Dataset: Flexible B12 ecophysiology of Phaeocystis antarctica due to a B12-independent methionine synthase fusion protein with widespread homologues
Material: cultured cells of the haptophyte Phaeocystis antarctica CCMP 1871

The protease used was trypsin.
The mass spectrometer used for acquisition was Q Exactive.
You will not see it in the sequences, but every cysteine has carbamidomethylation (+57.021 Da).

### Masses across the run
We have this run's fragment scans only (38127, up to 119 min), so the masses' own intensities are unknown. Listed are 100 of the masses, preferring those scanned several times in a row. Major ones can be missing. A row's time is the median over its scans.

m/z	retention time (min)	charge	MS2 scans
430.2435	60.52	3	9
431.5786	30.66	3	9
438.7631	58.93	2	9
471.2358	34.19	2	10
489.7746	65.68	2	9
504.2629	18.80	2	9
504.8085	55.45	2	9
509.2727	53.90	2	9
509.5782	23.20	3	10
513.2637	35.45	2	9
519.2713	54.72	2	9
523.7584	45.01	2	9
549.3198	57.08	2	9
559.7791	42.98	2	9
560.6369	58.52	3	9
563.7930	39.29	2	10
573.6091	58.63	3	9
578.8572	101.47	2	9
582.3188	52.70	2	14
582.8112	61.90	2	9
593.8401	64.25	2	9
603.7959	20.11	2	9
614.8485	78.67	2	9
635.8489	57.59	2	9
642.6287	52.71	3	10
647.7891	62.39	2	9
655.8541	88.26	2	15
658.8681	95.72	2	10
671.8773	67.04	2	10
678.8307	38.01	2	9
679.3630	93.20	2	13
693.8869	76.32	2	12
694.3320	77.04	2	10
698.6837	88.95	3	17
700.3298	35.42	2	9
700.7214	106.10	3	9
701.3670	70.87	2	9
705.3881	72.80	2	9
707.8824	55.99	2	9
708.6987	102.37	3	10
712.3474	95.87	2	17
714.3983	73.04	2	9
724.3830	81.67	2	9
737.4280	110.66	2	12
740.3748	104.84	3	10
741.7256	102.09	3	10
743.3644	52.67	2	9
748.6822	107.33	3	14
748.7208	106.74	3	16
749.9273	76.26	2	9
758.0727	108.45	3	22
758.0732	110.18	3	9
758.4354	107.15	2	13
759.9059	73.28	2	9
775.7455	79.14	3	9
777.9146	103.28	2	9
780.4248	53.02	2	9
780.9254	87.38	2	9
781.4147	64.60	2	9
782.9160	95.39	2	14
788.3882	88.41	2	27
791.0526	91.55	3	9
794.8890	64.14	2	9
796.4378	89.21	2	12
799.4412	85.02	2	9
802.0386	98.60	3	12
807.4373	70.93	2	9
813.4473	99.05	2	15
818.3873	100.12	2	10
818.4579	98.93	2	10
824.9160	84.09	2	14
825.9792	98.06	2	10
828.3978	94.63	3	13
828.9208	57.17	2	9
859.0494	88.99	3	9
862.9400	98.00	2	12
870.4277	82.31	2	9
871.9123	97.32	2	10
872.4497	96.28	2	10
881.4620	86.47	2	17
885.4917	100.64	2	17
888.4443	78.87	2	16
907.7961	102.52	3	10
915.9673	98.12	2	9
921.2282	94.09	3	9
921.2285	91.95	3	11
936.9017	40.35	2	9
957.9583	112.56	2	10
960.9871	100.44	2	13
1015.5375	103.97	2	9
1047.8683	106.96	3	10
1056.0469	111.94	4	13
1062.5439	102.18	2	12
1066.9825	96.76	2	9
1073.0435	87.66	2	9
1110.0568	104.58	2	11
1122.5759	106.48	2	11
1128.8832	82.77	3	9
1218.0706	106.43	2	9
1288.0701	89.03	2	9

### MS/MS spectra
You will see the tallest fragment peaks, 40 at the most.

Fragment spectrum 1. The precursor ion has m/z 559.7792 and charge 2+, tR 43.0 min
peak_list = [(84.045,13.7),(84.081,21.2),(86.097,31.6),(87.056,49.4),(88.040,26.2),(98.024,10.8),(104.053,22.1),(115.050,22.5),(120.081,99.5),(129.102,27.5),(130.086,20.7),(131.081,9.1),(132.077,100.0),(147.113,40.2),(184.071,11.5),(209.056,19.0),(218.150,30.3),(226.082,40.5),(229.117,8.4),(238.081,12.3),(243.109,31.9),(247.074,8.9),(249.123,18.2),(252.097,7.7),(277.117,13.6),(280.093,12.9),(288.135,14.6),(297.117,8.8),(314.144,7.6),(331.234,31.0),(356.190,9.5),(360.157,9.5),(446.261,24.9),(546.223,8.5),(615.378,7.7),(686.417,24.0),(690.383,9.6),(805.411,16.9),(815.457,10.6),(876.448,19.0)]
Possible identities: {"NQADMIDLAK": "99%"}
Fragment matches: 147.113 [y1] | 218.150 [y2] | 331.234 [y3] | 446.261 [y4] | 690.383 [y6] | 805.411 [y7] | 876.448 [y8] | 243.109 [b2] | 314.144 [b3] | 129.102 [y1-H2O] | 130.086 [y1-NH3] | 226.082 [b2-NH3] | 297.117 [b3-NH3] | 87.056 [a1] | 229.117 [internal ID] | 247.074 [internal DM] | 360.157 [internal DMI] | 84.045 [immonium Q-NH3] | 84.081 [immonium K-NH3] | 86.097 [immonium L/I] | 88.040 [immonium D] | 104.053 [immonium M]

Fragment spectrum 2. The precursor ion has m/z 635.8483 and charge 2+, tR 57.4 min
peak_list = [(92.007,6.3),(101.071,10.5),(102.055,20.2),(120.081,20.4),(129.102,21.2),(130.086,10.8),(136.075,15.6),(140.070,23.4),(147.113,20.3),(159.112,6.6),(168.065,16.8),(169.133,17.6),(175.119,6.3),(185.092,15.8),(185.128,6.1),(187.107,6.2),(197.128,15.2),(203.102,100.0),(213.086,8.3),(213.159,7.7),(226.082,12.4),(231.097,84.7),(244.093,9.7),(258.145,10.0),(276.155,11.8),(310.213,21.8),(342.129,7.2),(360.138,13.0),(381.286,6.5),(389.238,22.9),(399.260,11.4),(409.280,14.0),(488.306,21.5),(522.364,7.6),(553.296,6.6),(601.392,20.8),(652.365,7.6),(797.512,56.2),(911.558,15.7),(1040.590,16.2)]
Possible identities: {"TEENPVLVLEK": "99%"}
Fragment matches: 147.113 [y1] | 276.155 [y2] | 389.238 [y3] | 488.306 [y4] | 601.392 [y5] | 797.512 [y7] | 399.260 [y7 2+] | 911.558 [y8] | 1040.590 [y9] | 231.097 [b2] | 360.138 [b3] | 129.102 [y1-H2O] | 130.086 [y1-NH3] | 258.145 [y2-H2O] | 213.086 [b2-H2O] | 342.129 [b3-H2O] | 203.102 [a2] | 169.133 [internal PV-CO] | 197.128 [internal PV] | 213.159 [internal VL] | 226.082 [internal EN-H2O] | 244.093 [internal EN] | 310.213 [internal PVL] | 409.280 [internal PVLV] | 522.364 [internal PVLVL] | 102.055 [immonium E]

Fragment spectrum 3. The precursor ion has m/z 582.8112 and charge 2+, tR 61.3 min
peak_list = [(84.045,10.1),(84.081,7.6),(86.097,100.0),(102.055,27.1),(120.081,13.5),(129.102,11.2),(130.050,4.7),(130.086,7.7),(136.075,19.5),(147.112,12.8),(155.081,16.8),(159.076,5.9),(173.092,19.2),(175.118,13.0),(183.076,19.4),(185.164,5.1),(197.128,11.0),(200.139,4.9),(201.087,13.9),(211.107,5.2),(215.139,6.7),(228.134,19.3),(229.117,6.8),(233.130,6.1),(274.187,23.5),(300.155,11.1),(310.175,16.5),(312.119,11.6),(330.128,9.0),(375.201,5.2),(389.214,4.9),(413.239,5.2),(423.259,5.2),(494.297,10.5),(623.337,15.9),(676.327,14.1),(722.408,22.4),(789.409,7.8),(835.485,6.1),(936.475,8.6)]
Possible identities: {"EAEIVEALYK": "99%"}
Fragment matches: 147.112 [y1] | 310.175 [y2] | 423.259 [y3] | 494.297 [y4] | 623.337 [y5] | 722.408 [y6] | 835.485 [y7] | 201.087 [b2] | 330.128 [b3] | 129.102 [y1-H2O] | 130.086 [y1-NH3] | 183.076 [b2-H2O] | 312.119 [b3-H2O] | 102.055 [a1] | 173.092 [a2] | 211.107 [internal VE-H2O] | 229.117 [internal VE] | 300.155 [internal VEA] | 413.239 [internal AEIV] | 84.045 [immonium E-H2O] | 84.081 [immonium K-NH3] | 86.097 [immonium L/I] | 136.075 [immonium Y]

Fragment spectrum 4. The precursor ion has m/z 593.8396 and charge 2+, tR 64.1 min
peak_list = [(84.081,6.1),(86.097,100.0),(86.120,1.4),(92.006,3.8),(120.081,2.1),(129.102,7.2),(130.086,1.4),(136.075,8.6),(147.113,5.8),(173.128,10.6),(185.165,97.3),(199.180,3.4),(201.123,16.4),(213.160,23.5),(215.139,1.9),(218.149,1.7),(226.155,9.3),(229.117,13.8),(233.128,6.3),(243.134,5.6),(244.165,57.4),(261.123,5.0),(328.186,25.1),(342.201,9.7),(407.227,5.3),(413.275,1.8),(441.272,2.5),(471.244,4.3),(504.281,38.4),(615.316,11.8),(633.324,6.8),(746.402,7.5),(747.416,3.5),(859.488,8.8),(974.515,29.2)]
Possible identities: {"VIDLIEPYPK": "99%"}
Fragment matches: 147.113 [y1] | 244.165 [y2] | 407.227 [y3] | 504.281 [y4] | 633.324 [y5] | 746.402 [y6] | 859.488 [y7] | 974.515 [y8] | 213.160 [b2] | 328.186 [b3] | 441.272 [b4] | 129.102 [y1-H2O] | 130.086 [y1-NH3] | 226.155 [y2-H2O] | 615.316 [y5-H2O] | 185.165 [a2] | 413.275 [a4] | 201.123 [internal ID-CO] | 215.139 [internal IE-CO] | 229.117 [internal ID] | 233.128 [internal PY-CO] | 243.134 [internal IE] | 261.123 [internal PY] | 342.201 [internal IDL] | 471.244 [internal DLIE] | 84.081 [immonium K-NH3] | 86.097 [immonium L/I] | 136.075 [immonium Y]

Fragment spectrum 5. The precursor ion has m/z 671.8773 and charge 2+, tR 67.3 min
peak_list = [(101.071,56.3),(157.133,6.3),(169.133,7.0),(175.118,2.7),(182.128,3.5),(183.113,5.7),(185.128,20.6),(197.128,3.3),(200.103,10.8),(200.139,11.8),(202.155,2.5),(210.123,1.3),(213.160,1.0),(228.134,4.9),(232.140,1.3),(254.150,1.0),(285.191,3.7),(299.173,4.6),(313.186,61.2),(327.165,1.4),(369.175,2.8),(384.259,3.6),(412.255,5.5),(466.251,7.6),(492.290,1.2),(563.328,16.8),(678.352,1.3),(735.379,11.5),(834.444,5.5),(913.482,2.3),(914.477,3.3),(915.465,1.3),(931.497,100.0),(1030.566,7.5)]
Possible identities: {"IAQVPVGDAFLGR": "99%"}
Fragment matches: 175.118 [y1] | 232.140 [y2] | 492.290 [y4] | 563.328 [y5] | 678.352 [y6] | 735.379 [y7] | 834.444 [y8] | 931.497 [y9] | 466.251 [y9 2+] | 1030.566 [y10] | 185.128 [b2] | 313.186 [b3] | 412.255 [b4] | 913.482 [y9-H2O] | 914.477 [y9-NH3] | 157.133 [a2] | 285.191 [a3] | 384.259 [a4] | 169.133 [internal VP-CO] | 197.128 [internal VP] | 200.103 [internal AQ] | 200.139 [internal QV-CO] | 228.134 [internal QV] | 254.150 [internal PVG] | 299.173 [internal AQV] | 369.175 [internal PVGD] | 101.071 [immonium Q]

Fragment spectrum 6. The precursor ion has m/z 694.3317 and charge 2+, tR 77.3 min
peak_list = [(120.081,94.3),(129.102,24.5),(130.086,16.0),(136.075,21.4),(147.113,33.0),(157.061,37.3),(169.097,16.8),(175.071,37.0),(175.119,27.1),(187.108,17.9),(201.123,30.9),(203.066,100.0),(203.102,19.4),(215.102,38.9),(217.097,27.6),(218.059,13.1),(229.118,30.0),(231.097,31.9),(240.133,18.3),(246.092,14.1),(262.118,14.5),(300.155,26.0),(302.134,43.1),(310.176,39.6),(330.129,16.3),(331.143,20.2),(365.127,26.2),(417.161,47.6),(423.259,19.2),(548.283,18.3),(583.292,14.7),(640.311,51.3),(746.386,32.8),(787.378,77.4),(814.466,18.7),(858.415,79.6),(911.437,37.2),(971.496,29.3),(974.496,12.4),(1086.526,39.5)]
Possible identities: {"SDVDLAFGCLYK": "99%"}
Fragment matches: 147.113 [y1] | 310.176 [y2] | 423.259 [y3] | 583.292 [y4] | 640.311 [y5] | 787.378 [y6] | 858.415 [y7] | 971.496 [y8] | 1086.526 [y9] | 203.066 [b2] | 302.134 [b3] | 417.161 [b4] | 129.102 [y1-H2O] | 130.086 [y1-NH3] | 175.071 [a2] | 187.108 [internal DV-CO] | 201.123 [internal DL-CO] | 215.102 [internal DV] | 218.059 [internal GC] | 229.118 [internal DL] | 300.155 [internal DLA] | 330.129 [internal DVD] | 331.143 [internal GCL] | 365.127 [internal FGC] | 120.081 [immonium F] | 136.075 [immonium Y]

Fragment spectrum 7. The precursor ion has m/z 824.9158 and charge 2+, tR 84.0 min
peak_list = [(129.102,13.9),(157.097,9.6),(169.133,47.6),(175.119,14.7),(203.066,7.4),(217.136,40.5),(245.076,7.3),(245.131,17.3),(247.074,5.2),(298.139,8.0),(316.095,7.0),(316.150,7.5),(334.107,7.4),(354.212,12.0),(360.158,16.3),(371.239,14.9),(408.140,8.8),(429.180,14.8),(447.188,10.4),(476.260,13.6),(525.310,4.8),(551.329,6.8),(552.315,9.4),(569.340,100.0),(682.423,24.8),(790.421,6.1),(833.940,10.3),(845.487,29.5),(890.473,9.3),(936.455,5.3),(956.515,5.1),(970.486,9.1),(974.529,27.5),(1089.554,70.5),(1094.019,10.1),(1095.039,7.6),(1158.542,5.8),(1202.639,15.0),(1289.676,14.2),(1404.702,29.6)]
Possible identities: {"LMDSIDEYIPTPVR": "99%"}
Fragment matches: 175.119 [y1] | 371.239 [y3] | 569.340 [y5] | 682.423 [y6] | 845.487 [y7] | 974.529 [y8] | 1089.554 [y9] | 1202.639 [y10] | 1289.676 [y11] | 1404.702 [y12] | 245.131 [b2] | 360.158 [b3] | 447.188 [b4] | 354.212 [y3-NH3] | 551.329 [y5-H2O] | 552.315 [y5-NH3] | 956.515 [y8-H2O] | 429.180 [b4-H2O] | 217.136 [a2] | 203.066 [internal DS] | 245.076 [internal DE] | 247.074 [internal MD] | 298.139 [internal DSI-H2O] | 316.095 [internal MDS-H2O] | 316.150 [internal DSI] | 334.107 [internal MDS] | 408.140 [internal DEY]

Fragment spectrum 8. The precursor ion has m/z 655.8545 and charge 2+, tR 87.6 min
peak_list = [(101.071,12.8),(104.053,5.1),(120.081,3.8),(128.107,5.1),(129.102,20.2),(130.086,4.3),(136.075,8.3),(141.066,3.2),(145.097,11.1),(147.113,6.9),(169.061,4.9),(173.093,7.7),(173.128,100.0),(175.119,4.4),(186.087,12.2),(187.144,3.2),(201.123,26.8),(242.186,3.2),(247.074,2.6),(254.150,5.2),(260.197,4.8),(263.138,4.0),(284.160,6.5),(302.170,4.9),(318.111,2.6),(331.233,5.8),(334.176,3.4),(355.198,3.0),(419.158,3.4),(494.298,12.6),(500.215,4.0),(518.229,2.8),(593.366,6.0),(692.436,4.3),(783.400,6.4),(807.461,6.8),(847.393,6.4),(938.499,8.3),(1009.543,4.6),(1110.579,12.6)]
Possible identities: {"TVTAMDVVYALK": "99%"}
Fragment matches: 147.113 [y1] | 260.197 [y2] | 331.233 [y3] | 494.298 [y4] | 593.366 [y5] | 692.436 [y6] | 807.461 [y7] | 938.499 [y8] | 1009.543 [y9] | 1110.579 [y10] | 201.123 [b2] | 302.170 [b3] | 129.102 [y1-H2O] | 130.086 [y1-NH3] | 242.186 [y2-H2O] | 284.160 [b3-H2O] | 355.198 [b4-H2O] | 173.128 [a2] | 145.097 [internal TA-CO] | 173.093 [internal TA] | 247.074 [internal MD] | 263.138 [internal VY] | 318.111 [internal AMD] | 334.176 [internal VYA] | 419.158 [internal TAMD] | 104.053 [immonium M] | 136.075 [immonium Y]

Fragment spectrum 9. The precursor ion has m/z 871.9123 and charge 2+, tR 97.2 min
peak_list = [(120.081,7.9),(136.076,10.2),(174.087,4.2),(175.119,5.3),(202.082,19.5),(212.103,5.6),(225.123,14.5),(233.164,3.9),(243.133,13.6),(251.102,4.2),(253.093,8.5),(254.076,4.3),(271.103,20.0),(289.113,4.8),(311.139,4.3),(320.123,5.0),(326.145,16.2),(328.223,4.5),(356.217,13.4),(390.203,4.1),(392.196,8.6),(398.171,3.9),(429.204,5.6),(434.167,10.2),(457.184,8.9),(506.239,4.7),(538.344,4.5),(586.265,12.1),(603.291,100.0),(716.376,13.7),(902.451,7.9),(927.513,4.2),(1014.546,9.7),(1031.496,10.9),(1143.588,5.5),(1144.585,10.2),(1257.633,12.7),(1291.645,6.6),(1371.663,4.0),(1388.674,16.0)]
Possible identities: {"NSSYFIEWIPNNMK": "99%"}
Fragment matches: 392.196 [y3] | 506.239 [y4] | 603.291 [y5] | 716.376 [y6] | 902.451 [y7] | 1031.496 [y8] | 1144.585 [y9] | 1291.645 [y10] | 202.082 [b2] | 289.113 [b3] | 586.265 [y5-NH3] | 271.103 [b3-H2O] | 434.167 [b4-H2O] | 174.087 [a2] | 212.103 [internal PN] | 225.123 [internal IE-H2O] | 243.133 [internal IE] | 251.102 [internal SY] | 311.139 [internal YF] | 326.145 [internal PNN] | 390.203 [internal FIE] | 398.171 [internal SYF] | 457.184 [internal PNNM] | 120.081 [immonium F] | 136.076 [immonium Y]

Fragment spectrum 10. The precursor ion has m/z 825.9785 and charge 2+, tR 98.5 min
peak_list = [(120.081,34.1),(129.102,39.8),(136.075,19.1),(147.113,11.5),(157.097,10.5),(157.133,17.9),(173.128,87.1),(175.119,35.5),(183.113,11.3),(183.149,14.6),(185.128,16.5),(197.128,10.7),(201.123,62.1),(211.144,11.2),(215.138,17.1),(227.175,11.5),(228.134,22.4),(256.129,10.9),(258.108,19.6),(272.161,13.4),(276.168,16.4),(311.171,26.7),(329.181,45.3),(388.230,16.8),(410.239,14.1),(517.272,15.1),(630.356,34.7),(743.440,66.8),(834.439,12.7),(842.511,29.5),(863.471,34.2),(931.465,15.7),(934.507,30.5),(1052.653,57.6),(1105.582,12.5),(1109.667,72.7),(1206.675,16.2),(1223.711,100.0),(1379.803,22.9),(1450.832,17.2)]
Possible identities: {"TVAGVNGPLVILENVR": "99%"}
Fragment matches: 175.119 [y1] | 388.230 [y3] | 517.272 [y4] | 630.356 [y5] | 743.440 [y6] | 842.511 [y7] | 1052.653 [y9] | 1109.667 [y10] | 1223.711 [y11] | 1379.803 [y13] | 1450.832 [y14] | 201.123 [b2] | 272.161 [b3] | 329.181 [b4] | 1206.675 [y11-NH3] | 183.113 [b2-H2O] | 311.171 [b4-H2O] | 410.239 [b5-H2O] | 173.128 [a2] | 129.102 [internal GV-CO] | 157.097 [internal GV] | 183.149 [internal PL-CO] | 211.144 [internal PL] | 227.175 [internal IL] | 228.134 [internal VAG]

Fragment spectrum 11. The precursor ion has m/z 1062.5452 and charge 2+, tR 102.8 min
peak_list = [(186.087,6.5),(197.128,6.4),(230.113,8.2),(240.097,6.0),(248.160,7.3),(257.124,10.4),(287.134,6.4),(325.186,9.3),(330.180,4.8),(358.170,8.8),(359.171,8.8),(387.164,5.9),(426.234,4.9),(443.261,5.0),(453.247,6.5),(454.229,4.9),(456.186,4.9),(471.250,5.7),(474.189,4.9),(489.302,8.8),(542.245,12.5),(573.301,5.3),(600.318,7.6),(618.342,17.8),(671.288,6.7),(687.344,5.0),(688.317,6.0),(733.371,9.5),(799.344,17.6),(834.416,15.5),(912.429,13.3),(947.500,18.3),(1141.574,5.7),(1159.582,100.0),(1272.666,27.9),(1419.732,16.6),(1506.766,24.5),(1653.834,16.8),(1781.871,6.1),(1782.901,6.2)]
Possible identities: {"LTQGAFSFLPDLTDEQITK": "99%"}
Fragment matches: 248.160 [y2] | 489.302 [y4] | 618.342 [y5] | 733.371 [y6] | 834.416 [y7] | 947.500 [y8] | 1159.582 [y10] | 1272.666 [y11] | 1419.732 [y12] | 1653.834 [y14] | 471.250 [b5] | 1141.574 [y10-H2O] | 197.128 [b2-H2O] | 325.186 [b3-H2O] | 453.247 [b5-H2O] | 454.229 [b5-NH3] | 600.318 [b6-H2O] | 687.344 [b7-H2O] | 443.261 [a5] | 186.087 [internal QG] | 230.113 [internal TQ] | 257.124 [internal QGA] | 287.134 [internal TQG] | 358.170 [internal TQGA] | 542.245 [internal PDLTD] | 671.288 [internal PDLTDE]

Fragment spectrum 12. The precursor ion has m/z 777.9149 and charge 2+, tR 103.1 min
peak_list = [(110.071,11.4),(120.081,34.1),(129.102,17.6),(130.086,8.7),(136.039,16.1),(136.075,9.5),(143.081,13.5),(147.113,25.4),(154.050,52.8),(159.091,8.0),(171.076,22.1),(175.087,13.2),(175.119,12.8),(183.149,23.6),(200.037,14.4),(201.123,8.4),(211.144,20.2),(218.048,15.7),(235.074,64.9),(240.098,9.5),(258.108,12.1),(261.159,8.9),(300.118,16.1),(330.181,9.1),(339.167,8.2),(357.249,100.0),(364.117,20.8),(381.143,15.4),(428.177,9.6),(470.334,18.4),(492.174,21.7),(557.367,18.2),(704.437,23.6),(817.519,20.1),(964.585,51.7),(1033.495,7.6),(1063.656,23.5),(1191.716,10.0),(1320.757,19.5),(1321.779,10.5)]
Possible identities: {"SM[Oxidation]EQVFLFSLPIK": "99%"}
Fragment matches: 147.113 [y1] | 357.249 [y3] | 470.334 [y4] | 557.367 [y5] | 704.437 [y6] | 817.519 [y7] | 964.585 [y8] | 1063.656 [y9] | 1191.716 [y10] | 1320.757 [y11] | 235.074 [b2] | 364.117 [b3] | 492.174 [b4] | 129.102 [y1-H2O] | 130.086 [y1-NH3] | 171.076 [b2-CH4SO] | 300.118 [b3-CH4SO] | 428.177 [b4-CH4SO] | 183.149 [internal LP-CO] | 201.123 [internal SL] | 211.144 [internal LP] | 240.098 [internal EQ-H2O] | 258.108 [internal EQ] | 261.159 [internal FL] | 120.081 [immonium F]

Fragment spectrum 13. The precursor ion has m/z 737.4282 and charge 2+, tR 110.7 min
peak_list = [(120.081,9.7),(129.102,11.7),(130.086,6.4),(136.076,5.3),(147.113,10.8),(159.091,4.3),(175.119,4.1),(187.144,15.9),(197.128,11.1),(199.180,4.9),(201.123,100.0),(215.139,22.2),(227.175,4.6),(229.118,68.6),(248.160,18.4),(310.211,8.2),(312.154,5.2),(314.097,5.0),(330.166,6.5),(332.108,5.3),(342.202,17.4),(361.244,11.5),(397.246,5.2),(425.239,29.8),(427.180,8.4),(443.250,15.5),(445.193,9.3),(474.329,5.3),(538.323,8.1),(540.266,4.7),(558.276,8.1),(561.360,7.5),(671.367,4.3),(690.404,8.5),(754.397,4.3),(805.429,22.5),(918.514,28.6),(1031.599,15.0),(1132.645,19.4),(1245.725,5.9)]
Possible identities: {"DILTLLDESLITK": "90%"}
Fragment matches: 147.113 [y1] | 248.160 [y2] | 361.244 [y3] | 474.329 [y4] | 561.360 [y5] | 690.404 [y6] | 805.429 [y7] | 918.514 [y8] | 1031.599 [y9] | 1132.645 [y10] | 1245.725 [y11] | 229.118 [b2] | 342.202 [b3] | 443.250 [b4] | 129.102 [y1-H2O] | 130.086 [y1-NH3] | 425.239 [b4-H2O] | 538.323 [b5-H2O] | 201.123 [a2] | 187.144 [internal LT-CO] | 197.128 [internal LT-H2O] | 199.180 [internal IL-CO] | 215.139 [internal LT] | 227.175 [internal IL] | 312.154 [internal ESL-H2O] | 314.097 [internal DES-H2O] | 330.166 [internal ESL] | 332.108 [internal DES] | 445.193 [internal LDES]

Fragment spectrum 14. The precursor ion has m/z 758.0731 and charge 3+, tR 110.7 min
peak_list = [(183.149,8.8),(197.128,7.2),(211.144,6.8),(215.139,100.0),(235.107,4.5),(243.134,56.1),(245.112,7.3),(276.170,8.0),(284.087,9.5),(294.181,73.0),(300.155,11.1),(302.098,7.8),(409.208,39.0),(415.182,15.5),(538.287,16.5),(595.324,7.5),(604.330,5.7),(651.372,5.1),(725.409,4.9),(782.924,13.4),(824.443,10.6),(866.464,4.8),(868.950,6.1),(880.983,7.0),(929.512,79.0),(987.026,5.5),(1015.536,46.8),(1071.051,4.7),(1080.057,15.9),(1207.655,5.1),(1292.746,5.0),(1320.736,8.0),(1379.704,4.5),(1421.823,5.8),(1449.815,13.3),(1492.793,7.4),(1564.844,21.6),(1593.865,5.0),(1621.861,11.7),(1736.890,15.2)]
Possible identities: {"LEGDPLM[Oxidation]IK[Trimethyl]GFYNTLLDFK": "35%"}
Fragment matches: 294.181 [y2] | 409.208 [y3] | 824.443 [y13 2+] | 880.983 [y14 2+] | 929.512 [y15 2+] | 987.026 [y16 2+] | 1015.536 [y17 2+] | 1080.057 [y18 2+] | 243.134 [b2] | 300.155 [b3] | 415.182 [b4] | 276.170 [y2-H2O] | 1071.051 [y18-H2O 2+] | 215.139 [a2] | 183.149 [internal PL-CO] | 211.144 [internal PL] | 284.087 [internal EGD-H2O] | 302.098 [internal EGD]

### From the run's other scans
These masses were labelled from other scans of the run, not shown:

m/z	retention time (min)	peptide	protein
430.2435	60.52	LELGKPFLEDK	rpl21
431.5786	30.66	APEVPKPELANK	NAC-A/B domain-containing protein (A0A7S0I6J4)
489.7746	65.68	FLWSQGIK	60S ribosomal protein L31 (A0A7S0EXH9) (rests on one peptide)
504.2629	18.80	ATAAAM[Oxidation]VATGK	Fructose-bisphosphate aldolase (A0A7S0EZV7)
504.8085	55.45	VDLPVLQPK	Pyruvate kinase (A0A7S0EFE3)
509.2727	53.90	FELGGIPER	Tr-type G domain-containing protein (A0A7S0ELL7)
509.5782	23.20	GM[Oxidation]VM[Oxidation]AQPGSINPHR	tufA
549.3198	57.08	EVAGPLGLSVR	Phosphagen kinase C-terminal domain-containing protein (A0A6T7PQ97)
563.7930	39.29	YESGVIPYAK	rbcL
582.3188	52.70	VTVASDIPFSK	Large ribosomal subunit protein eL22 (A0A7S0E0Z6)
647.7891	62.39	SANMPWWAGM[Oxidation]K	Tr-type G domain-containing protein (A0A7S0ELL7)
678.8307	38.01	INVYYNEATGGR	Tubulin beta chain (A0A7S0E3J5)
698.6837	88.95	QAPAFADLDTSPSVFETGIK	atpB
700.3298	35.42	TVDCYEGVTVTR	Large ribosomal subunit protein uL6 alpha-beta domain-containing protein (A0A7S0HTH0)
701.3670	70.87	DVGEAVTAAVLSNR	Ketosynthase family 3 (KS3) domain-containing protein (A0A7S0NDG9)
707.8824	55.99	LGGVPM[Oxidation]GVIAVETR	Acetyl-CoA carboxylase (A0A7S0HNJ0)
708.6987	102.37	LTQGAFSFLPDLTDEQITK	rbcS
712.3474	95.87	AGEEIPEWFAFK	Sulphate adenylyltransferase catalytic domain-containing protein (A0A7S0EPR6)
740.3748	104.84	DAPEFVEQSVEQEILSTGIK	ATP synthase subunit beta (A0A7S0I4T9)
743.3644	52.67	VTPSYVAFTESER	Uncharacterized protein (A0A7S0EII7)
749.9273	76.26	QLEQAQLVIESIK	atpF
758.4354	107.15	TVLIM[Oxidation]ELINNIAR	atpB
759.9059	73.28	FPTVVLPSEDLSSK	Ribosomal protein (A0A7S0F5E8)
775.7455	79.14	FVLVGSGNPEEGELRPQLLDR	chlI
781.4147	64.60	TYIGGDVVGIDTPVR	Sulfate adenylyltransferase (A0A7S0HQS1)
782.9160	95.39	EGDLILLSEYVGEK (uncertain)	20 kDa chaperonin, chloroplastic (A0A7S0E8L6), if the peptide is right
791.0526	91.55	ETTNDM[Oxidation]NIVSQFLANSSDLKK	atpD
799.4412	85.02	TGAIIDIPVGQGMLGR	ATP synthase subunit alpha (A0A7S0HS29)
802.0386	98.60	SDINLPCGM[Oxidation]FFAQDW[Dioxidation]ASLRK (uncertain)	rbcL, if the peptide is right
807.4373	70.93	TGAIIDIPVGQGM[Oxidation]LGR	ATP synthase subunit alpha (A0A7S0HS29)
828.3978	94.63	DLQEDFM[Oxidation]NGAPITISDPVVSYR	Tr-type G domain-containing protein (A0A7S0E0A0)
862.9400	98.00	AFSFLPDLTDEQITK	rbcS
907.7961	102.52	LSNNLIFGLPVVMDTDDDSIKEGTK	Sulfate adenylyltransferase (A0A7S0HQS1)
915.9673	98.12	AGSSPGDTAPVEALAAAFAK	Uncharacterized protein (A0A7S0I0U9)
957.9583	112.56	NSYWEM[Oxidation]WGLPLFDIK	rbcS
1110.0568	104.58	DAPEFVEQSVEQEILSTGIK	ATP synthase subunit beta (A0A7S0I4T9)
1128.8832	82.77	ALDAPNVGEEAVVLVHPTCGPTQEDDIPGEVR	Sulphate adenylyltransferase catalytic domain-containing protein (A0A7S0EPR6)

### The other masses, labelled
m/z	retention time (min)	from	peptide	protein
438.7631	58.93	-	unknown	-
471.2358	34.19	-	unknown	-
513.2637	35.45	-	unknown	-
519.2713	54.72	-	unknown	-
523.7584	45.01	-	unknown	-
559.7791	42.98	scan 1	NQADMIDLAK	Uncharacterized protein (A0A7S0NE89)
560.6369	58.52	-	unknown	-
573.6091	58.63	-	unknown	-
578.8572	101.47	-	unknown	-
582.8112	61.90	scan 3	EAEIVEALYK	Phosphagen kinase C-terminal domain-containing protein (A0A6T7PQ97)
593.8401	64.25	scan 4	VIDLIEPYPK	ATP synthase subunit beta (A0A7S0I4T9)
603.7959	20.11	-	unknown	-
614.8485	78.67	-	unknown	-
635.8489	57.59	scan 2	TEENPVLVLEK	rps7
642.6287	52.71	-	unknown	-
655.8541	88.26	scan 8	TVTAMDVVYALK	Histone H4 (A0A7S0NAG5)
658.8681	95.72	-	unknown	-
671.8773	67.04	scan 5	IAQVPVGDAFLGR	atpA
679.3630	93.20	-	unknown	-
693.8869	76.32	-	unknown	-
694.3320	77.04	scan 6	SDVDLAFGCLYK	Mitochondrial outer membrane protein porin (A0A7S0HNL0)
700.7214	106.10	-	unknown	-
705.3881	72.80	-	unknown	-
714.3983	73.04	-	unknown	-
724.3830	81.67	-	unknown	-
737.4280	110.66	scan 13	DILTLLDESLITK	14-3-3 domain-containing protein (A0A7S0HLR5)
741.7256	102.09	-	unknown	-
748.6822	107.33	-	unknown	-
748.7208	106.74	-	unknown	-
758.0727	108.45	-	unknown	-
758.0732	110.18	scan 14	LEGDPLM[Oxidation]IK[Trimethyl]GFYNTLLDFK (only a guess)	rbcL, if the peptide is right
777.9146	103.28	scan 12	SM[Oxidation]EQVFLFSLPIK	Small ribosomal subunit protein uS5 (A0A7S0F1S5)
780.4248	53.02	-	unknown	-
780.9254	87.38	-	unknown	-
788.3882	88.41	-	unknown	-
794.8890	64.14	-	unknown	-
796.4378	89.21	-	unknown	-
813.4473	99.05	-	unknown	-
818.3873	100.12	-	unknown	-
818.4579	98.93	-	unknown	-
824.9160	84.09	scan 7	LMDSIDEYIPTPVR	tufA
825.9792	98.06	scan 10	TVAGVNGPLVILENVR	ATPase F1/V1/A1 complex alpha/beta subunit N-terminal domain-containing protein (A0A7S0HCX8)
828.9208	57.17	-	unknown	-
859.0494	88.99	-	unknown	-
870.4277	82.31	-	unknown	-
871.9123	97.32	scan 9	NSSYFIEWIPNNMK	Tubulin beta chain (A0A7S0E3J5)
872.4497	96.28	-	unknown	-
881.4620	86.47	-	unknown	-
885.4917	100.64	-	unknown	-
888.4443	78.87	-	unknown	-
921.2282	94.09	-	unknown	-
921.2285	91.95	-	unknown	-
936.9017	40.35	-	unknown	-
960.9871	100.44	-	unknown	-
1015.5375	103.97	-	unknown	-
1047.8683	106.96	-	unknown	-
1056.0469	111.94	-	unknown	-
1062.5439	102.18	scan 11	LTQGAFSFLPDLTDEQITK	rbcS
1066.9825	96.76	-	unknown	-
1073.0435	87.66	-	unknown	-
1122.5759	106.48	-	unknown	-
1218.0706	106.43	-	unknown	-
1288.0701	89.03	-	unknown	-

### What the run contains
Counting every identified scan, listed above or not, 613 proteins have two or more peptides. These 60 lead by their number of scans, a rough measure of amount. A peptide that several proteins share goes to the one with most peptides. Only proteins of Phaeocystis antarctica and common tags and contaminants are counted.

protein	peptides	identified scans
Ribulose bisphosphate carboxylase large chain (rbcL, G9FID8)	22	976
ATP synthase subunit beta (atpB, G9FI98)	33	568
Actin (PANT1444_LOCUS18605, A0A6T7U5C1)	21	466
Tr-type G domain-containing protein (PANT1444_LOCUS10410, A0A7S0ELL7)	26	385
Tubulin beta chain (PANT1444_LOCUS3371, A0A7S0E3J5)	19	366
ATP synthase subunit alpha (atpA, G9FIC2)	22	343
Multifunctional fusion protein (rbcS, G9FID9)	26	338
Elongation factor Tu (tufA, G9FI86)	20	278
Fructose-bisphosphate aldolase (PANT1444_LOCUS15377, A0A7S0EZV7)	18	276
Glyceraldehyde-3-phosphate dehydrogenase (PANT1444_LOCUS10262, A0A7S0EMD8)	16	272
Uncharacterized protein (PANT1444_LOCUS8548, A0A7S0EII7)	24	260
Flavodoxin-like domain-containing protein (PANT1444_LOCUS19329, A0A6T7TZC0)	11	254
ATP synthase subunit beta (PANT1444_LOCUS20575, A0A7S0I4T9)	24	216
Pyruvate carboxylase (PANT1444_LOCUS3709, A0A7S0HFK9)	28	203
Uncharacterized protein (PANT1444_LOCUS10839, A0A7S0EMT2)	12	203
Tr-type G domain-containing protein (PANT1444_LOCUS1157, A0A7S0E0A0)	19	194
Histidine kinase/HSP90-like ATPase domain-containing protein (PANT1444_LOCUS2762, A0A6T7NR60)	19	190
Histone H4 (PANT1444_LOCUS17313, A0A7S0NAG5)	8	189
Phosphoglycerate kinase (PANT1444_LOCUS16923, A0A7S0F4H3)	19	181
Glyceraldehyde-3-phosphate dehydrogenase (PANT1444_LOCUS10261, A0A7S0ELY2)	10	174
Chaperone protein DnaK (dnaK, G9FI63)	24	168
Phosphoglycerate kinase (PANT1444_LOCUS7628, A0A7S0HER1)	21	166
Uncharacterized protein (PANT1444_LOCUS19374, A0A7S0NE89)	10	165
Tubulin alpha chain (PANT1444_LOCUS2143, A0A7S0E048)	10	148
40S ribosomal protein S4 (PANT1444_LOCUS15742, A0A7S0F2Y9)	9	147
Large ribosomal subunit protein uL4 C-terminal domain-containing protein (PANT1444_LOCUS7470, A0A7S0EDW9)	13	146
Sulfate adenylyltransferase (PANT1444_LOCUS11596, A0A7S0HQS1)	15	143
ATP synthase subunit alpha (PANT1444_LOCUS12578, A0A7S0HS29)	18	138
ABC transporter domain-containing protein (PANT1444_LOCUS2853, A0A7S0E382)	21	131
AAA+ ATPase domain-containing protein (PANT1444_LOCUS8165, A0A7S0EFU5)	12	130
Vesicle-fusing ATPase (PANT1444_LOCUS8170, A0A7S0HIX5)	19	129
NAD-dependent epimerase/dehydratase domain-containing protein (PANT1444_LOCUS9660, A0A7S0EJQ0)	11	126
Photosystem II CP47 reaction center protein (psbB, G9FIA1)	14	124
Guanine nucleotide-binding protein subunit beta-like protein (PANT1444_LOCUS20531, A0A7S0I4M9)	10	113
Peptidyl-prolyl cis-trans isomerase (PANT1444_LOCUS16962, A0A6T7TC19)	7	113
Glycerol-3-phosphate dehydrogenase [NAD(+)] (PANT1444_LOCUS14174, A0A7S0EYM2)	9	107
Heat shock protein 70 (PANT1444_LOCUS8552, A0A7S0HJD5)	7	106
Clp protease ATP binding subunit (clpC, G9FI96)	21	104
C2 domain-containing protein (PANT1444_LOCUS6956, A0A7S0HGU0)	22	103
Small ribosomal subunit protein eS1 (PANT1444_LOCUS15629, A0A7S0HQA3)	8	101
NAC-A/B domain-containing protein (PANT1444_LOCUS22103, A0A7S0I6J4)	7	98
Mg-protoporphyrin IX chelatase (chlI, G9FIB3)	12	97
Uncharacterized protein (PANT1444_LOCUS3472, A0A7S0E3T2)	13	92
ATP synthase CF1 delta subunit (atpD, G9FIC3)	10	92
Calmodulin (PANT1444_LOCUS8027, A0A7S0HL05)	7	92
Sulphate adenylyltransferase catalytic domain-containing protein (PANT1444_LOCUS11597, A0A7S0EPR6)	8	90
Plasma membrane ATPase (PANT1444_LOCUS19068, A0A7S0I0Q1)	16	86
RNA helicase (PANT1444_LOCUS2960, A0A7S0HC35)	10	86
Isocitrate dehydrogenase (NADP(+)) (PANT1444_LOCUS1262, A0A7S0H6H7)	23	85
Uncharacterized protein (PANT1444_LOCUS2509, A0A7S0HBH7)	9	84
ADP-ribosylation factor (PANT1444_LOCUS10660, A0A7S0EN13)	6	83
Small ribosomal subunit protein uS5 (PANT1444_LOCUS16169, A0A7S0F1S5)	8	82
Uncharacterized protein (PANT1444_LOCUS14350, A0A7S0EX36)	7	81
14-3-3 domain-containing protein (PANT1444_LOCUS8585, A0A7S0HLR5)	10	75
CobN/magnesium chelatase domain-containing protein (PANT1444_LOCUS16358, A0A7S0F2E2)	15	74
Ribosomal protein L3 (PANT1444_LOCUS20510, A0A7S0NGC1)	8	74
Polyadenylate-binding protein (PANT1444_LOCUS11531, A0A7S0ETD6)	12	73
Ribosomal protein L2 C-terminal domain-containing protein (PANT1444_LOCUS7450, A0A7S0EFU0)	5	72
Mitochondrial outer membrane protein porin (PANT1444_LOCUS14266, A0A7S0HNL0)	11	71
Large ribosomal subunit protein eL22 (PANT1444_LOCUS1430, A0A7S0E0Z6)	5	69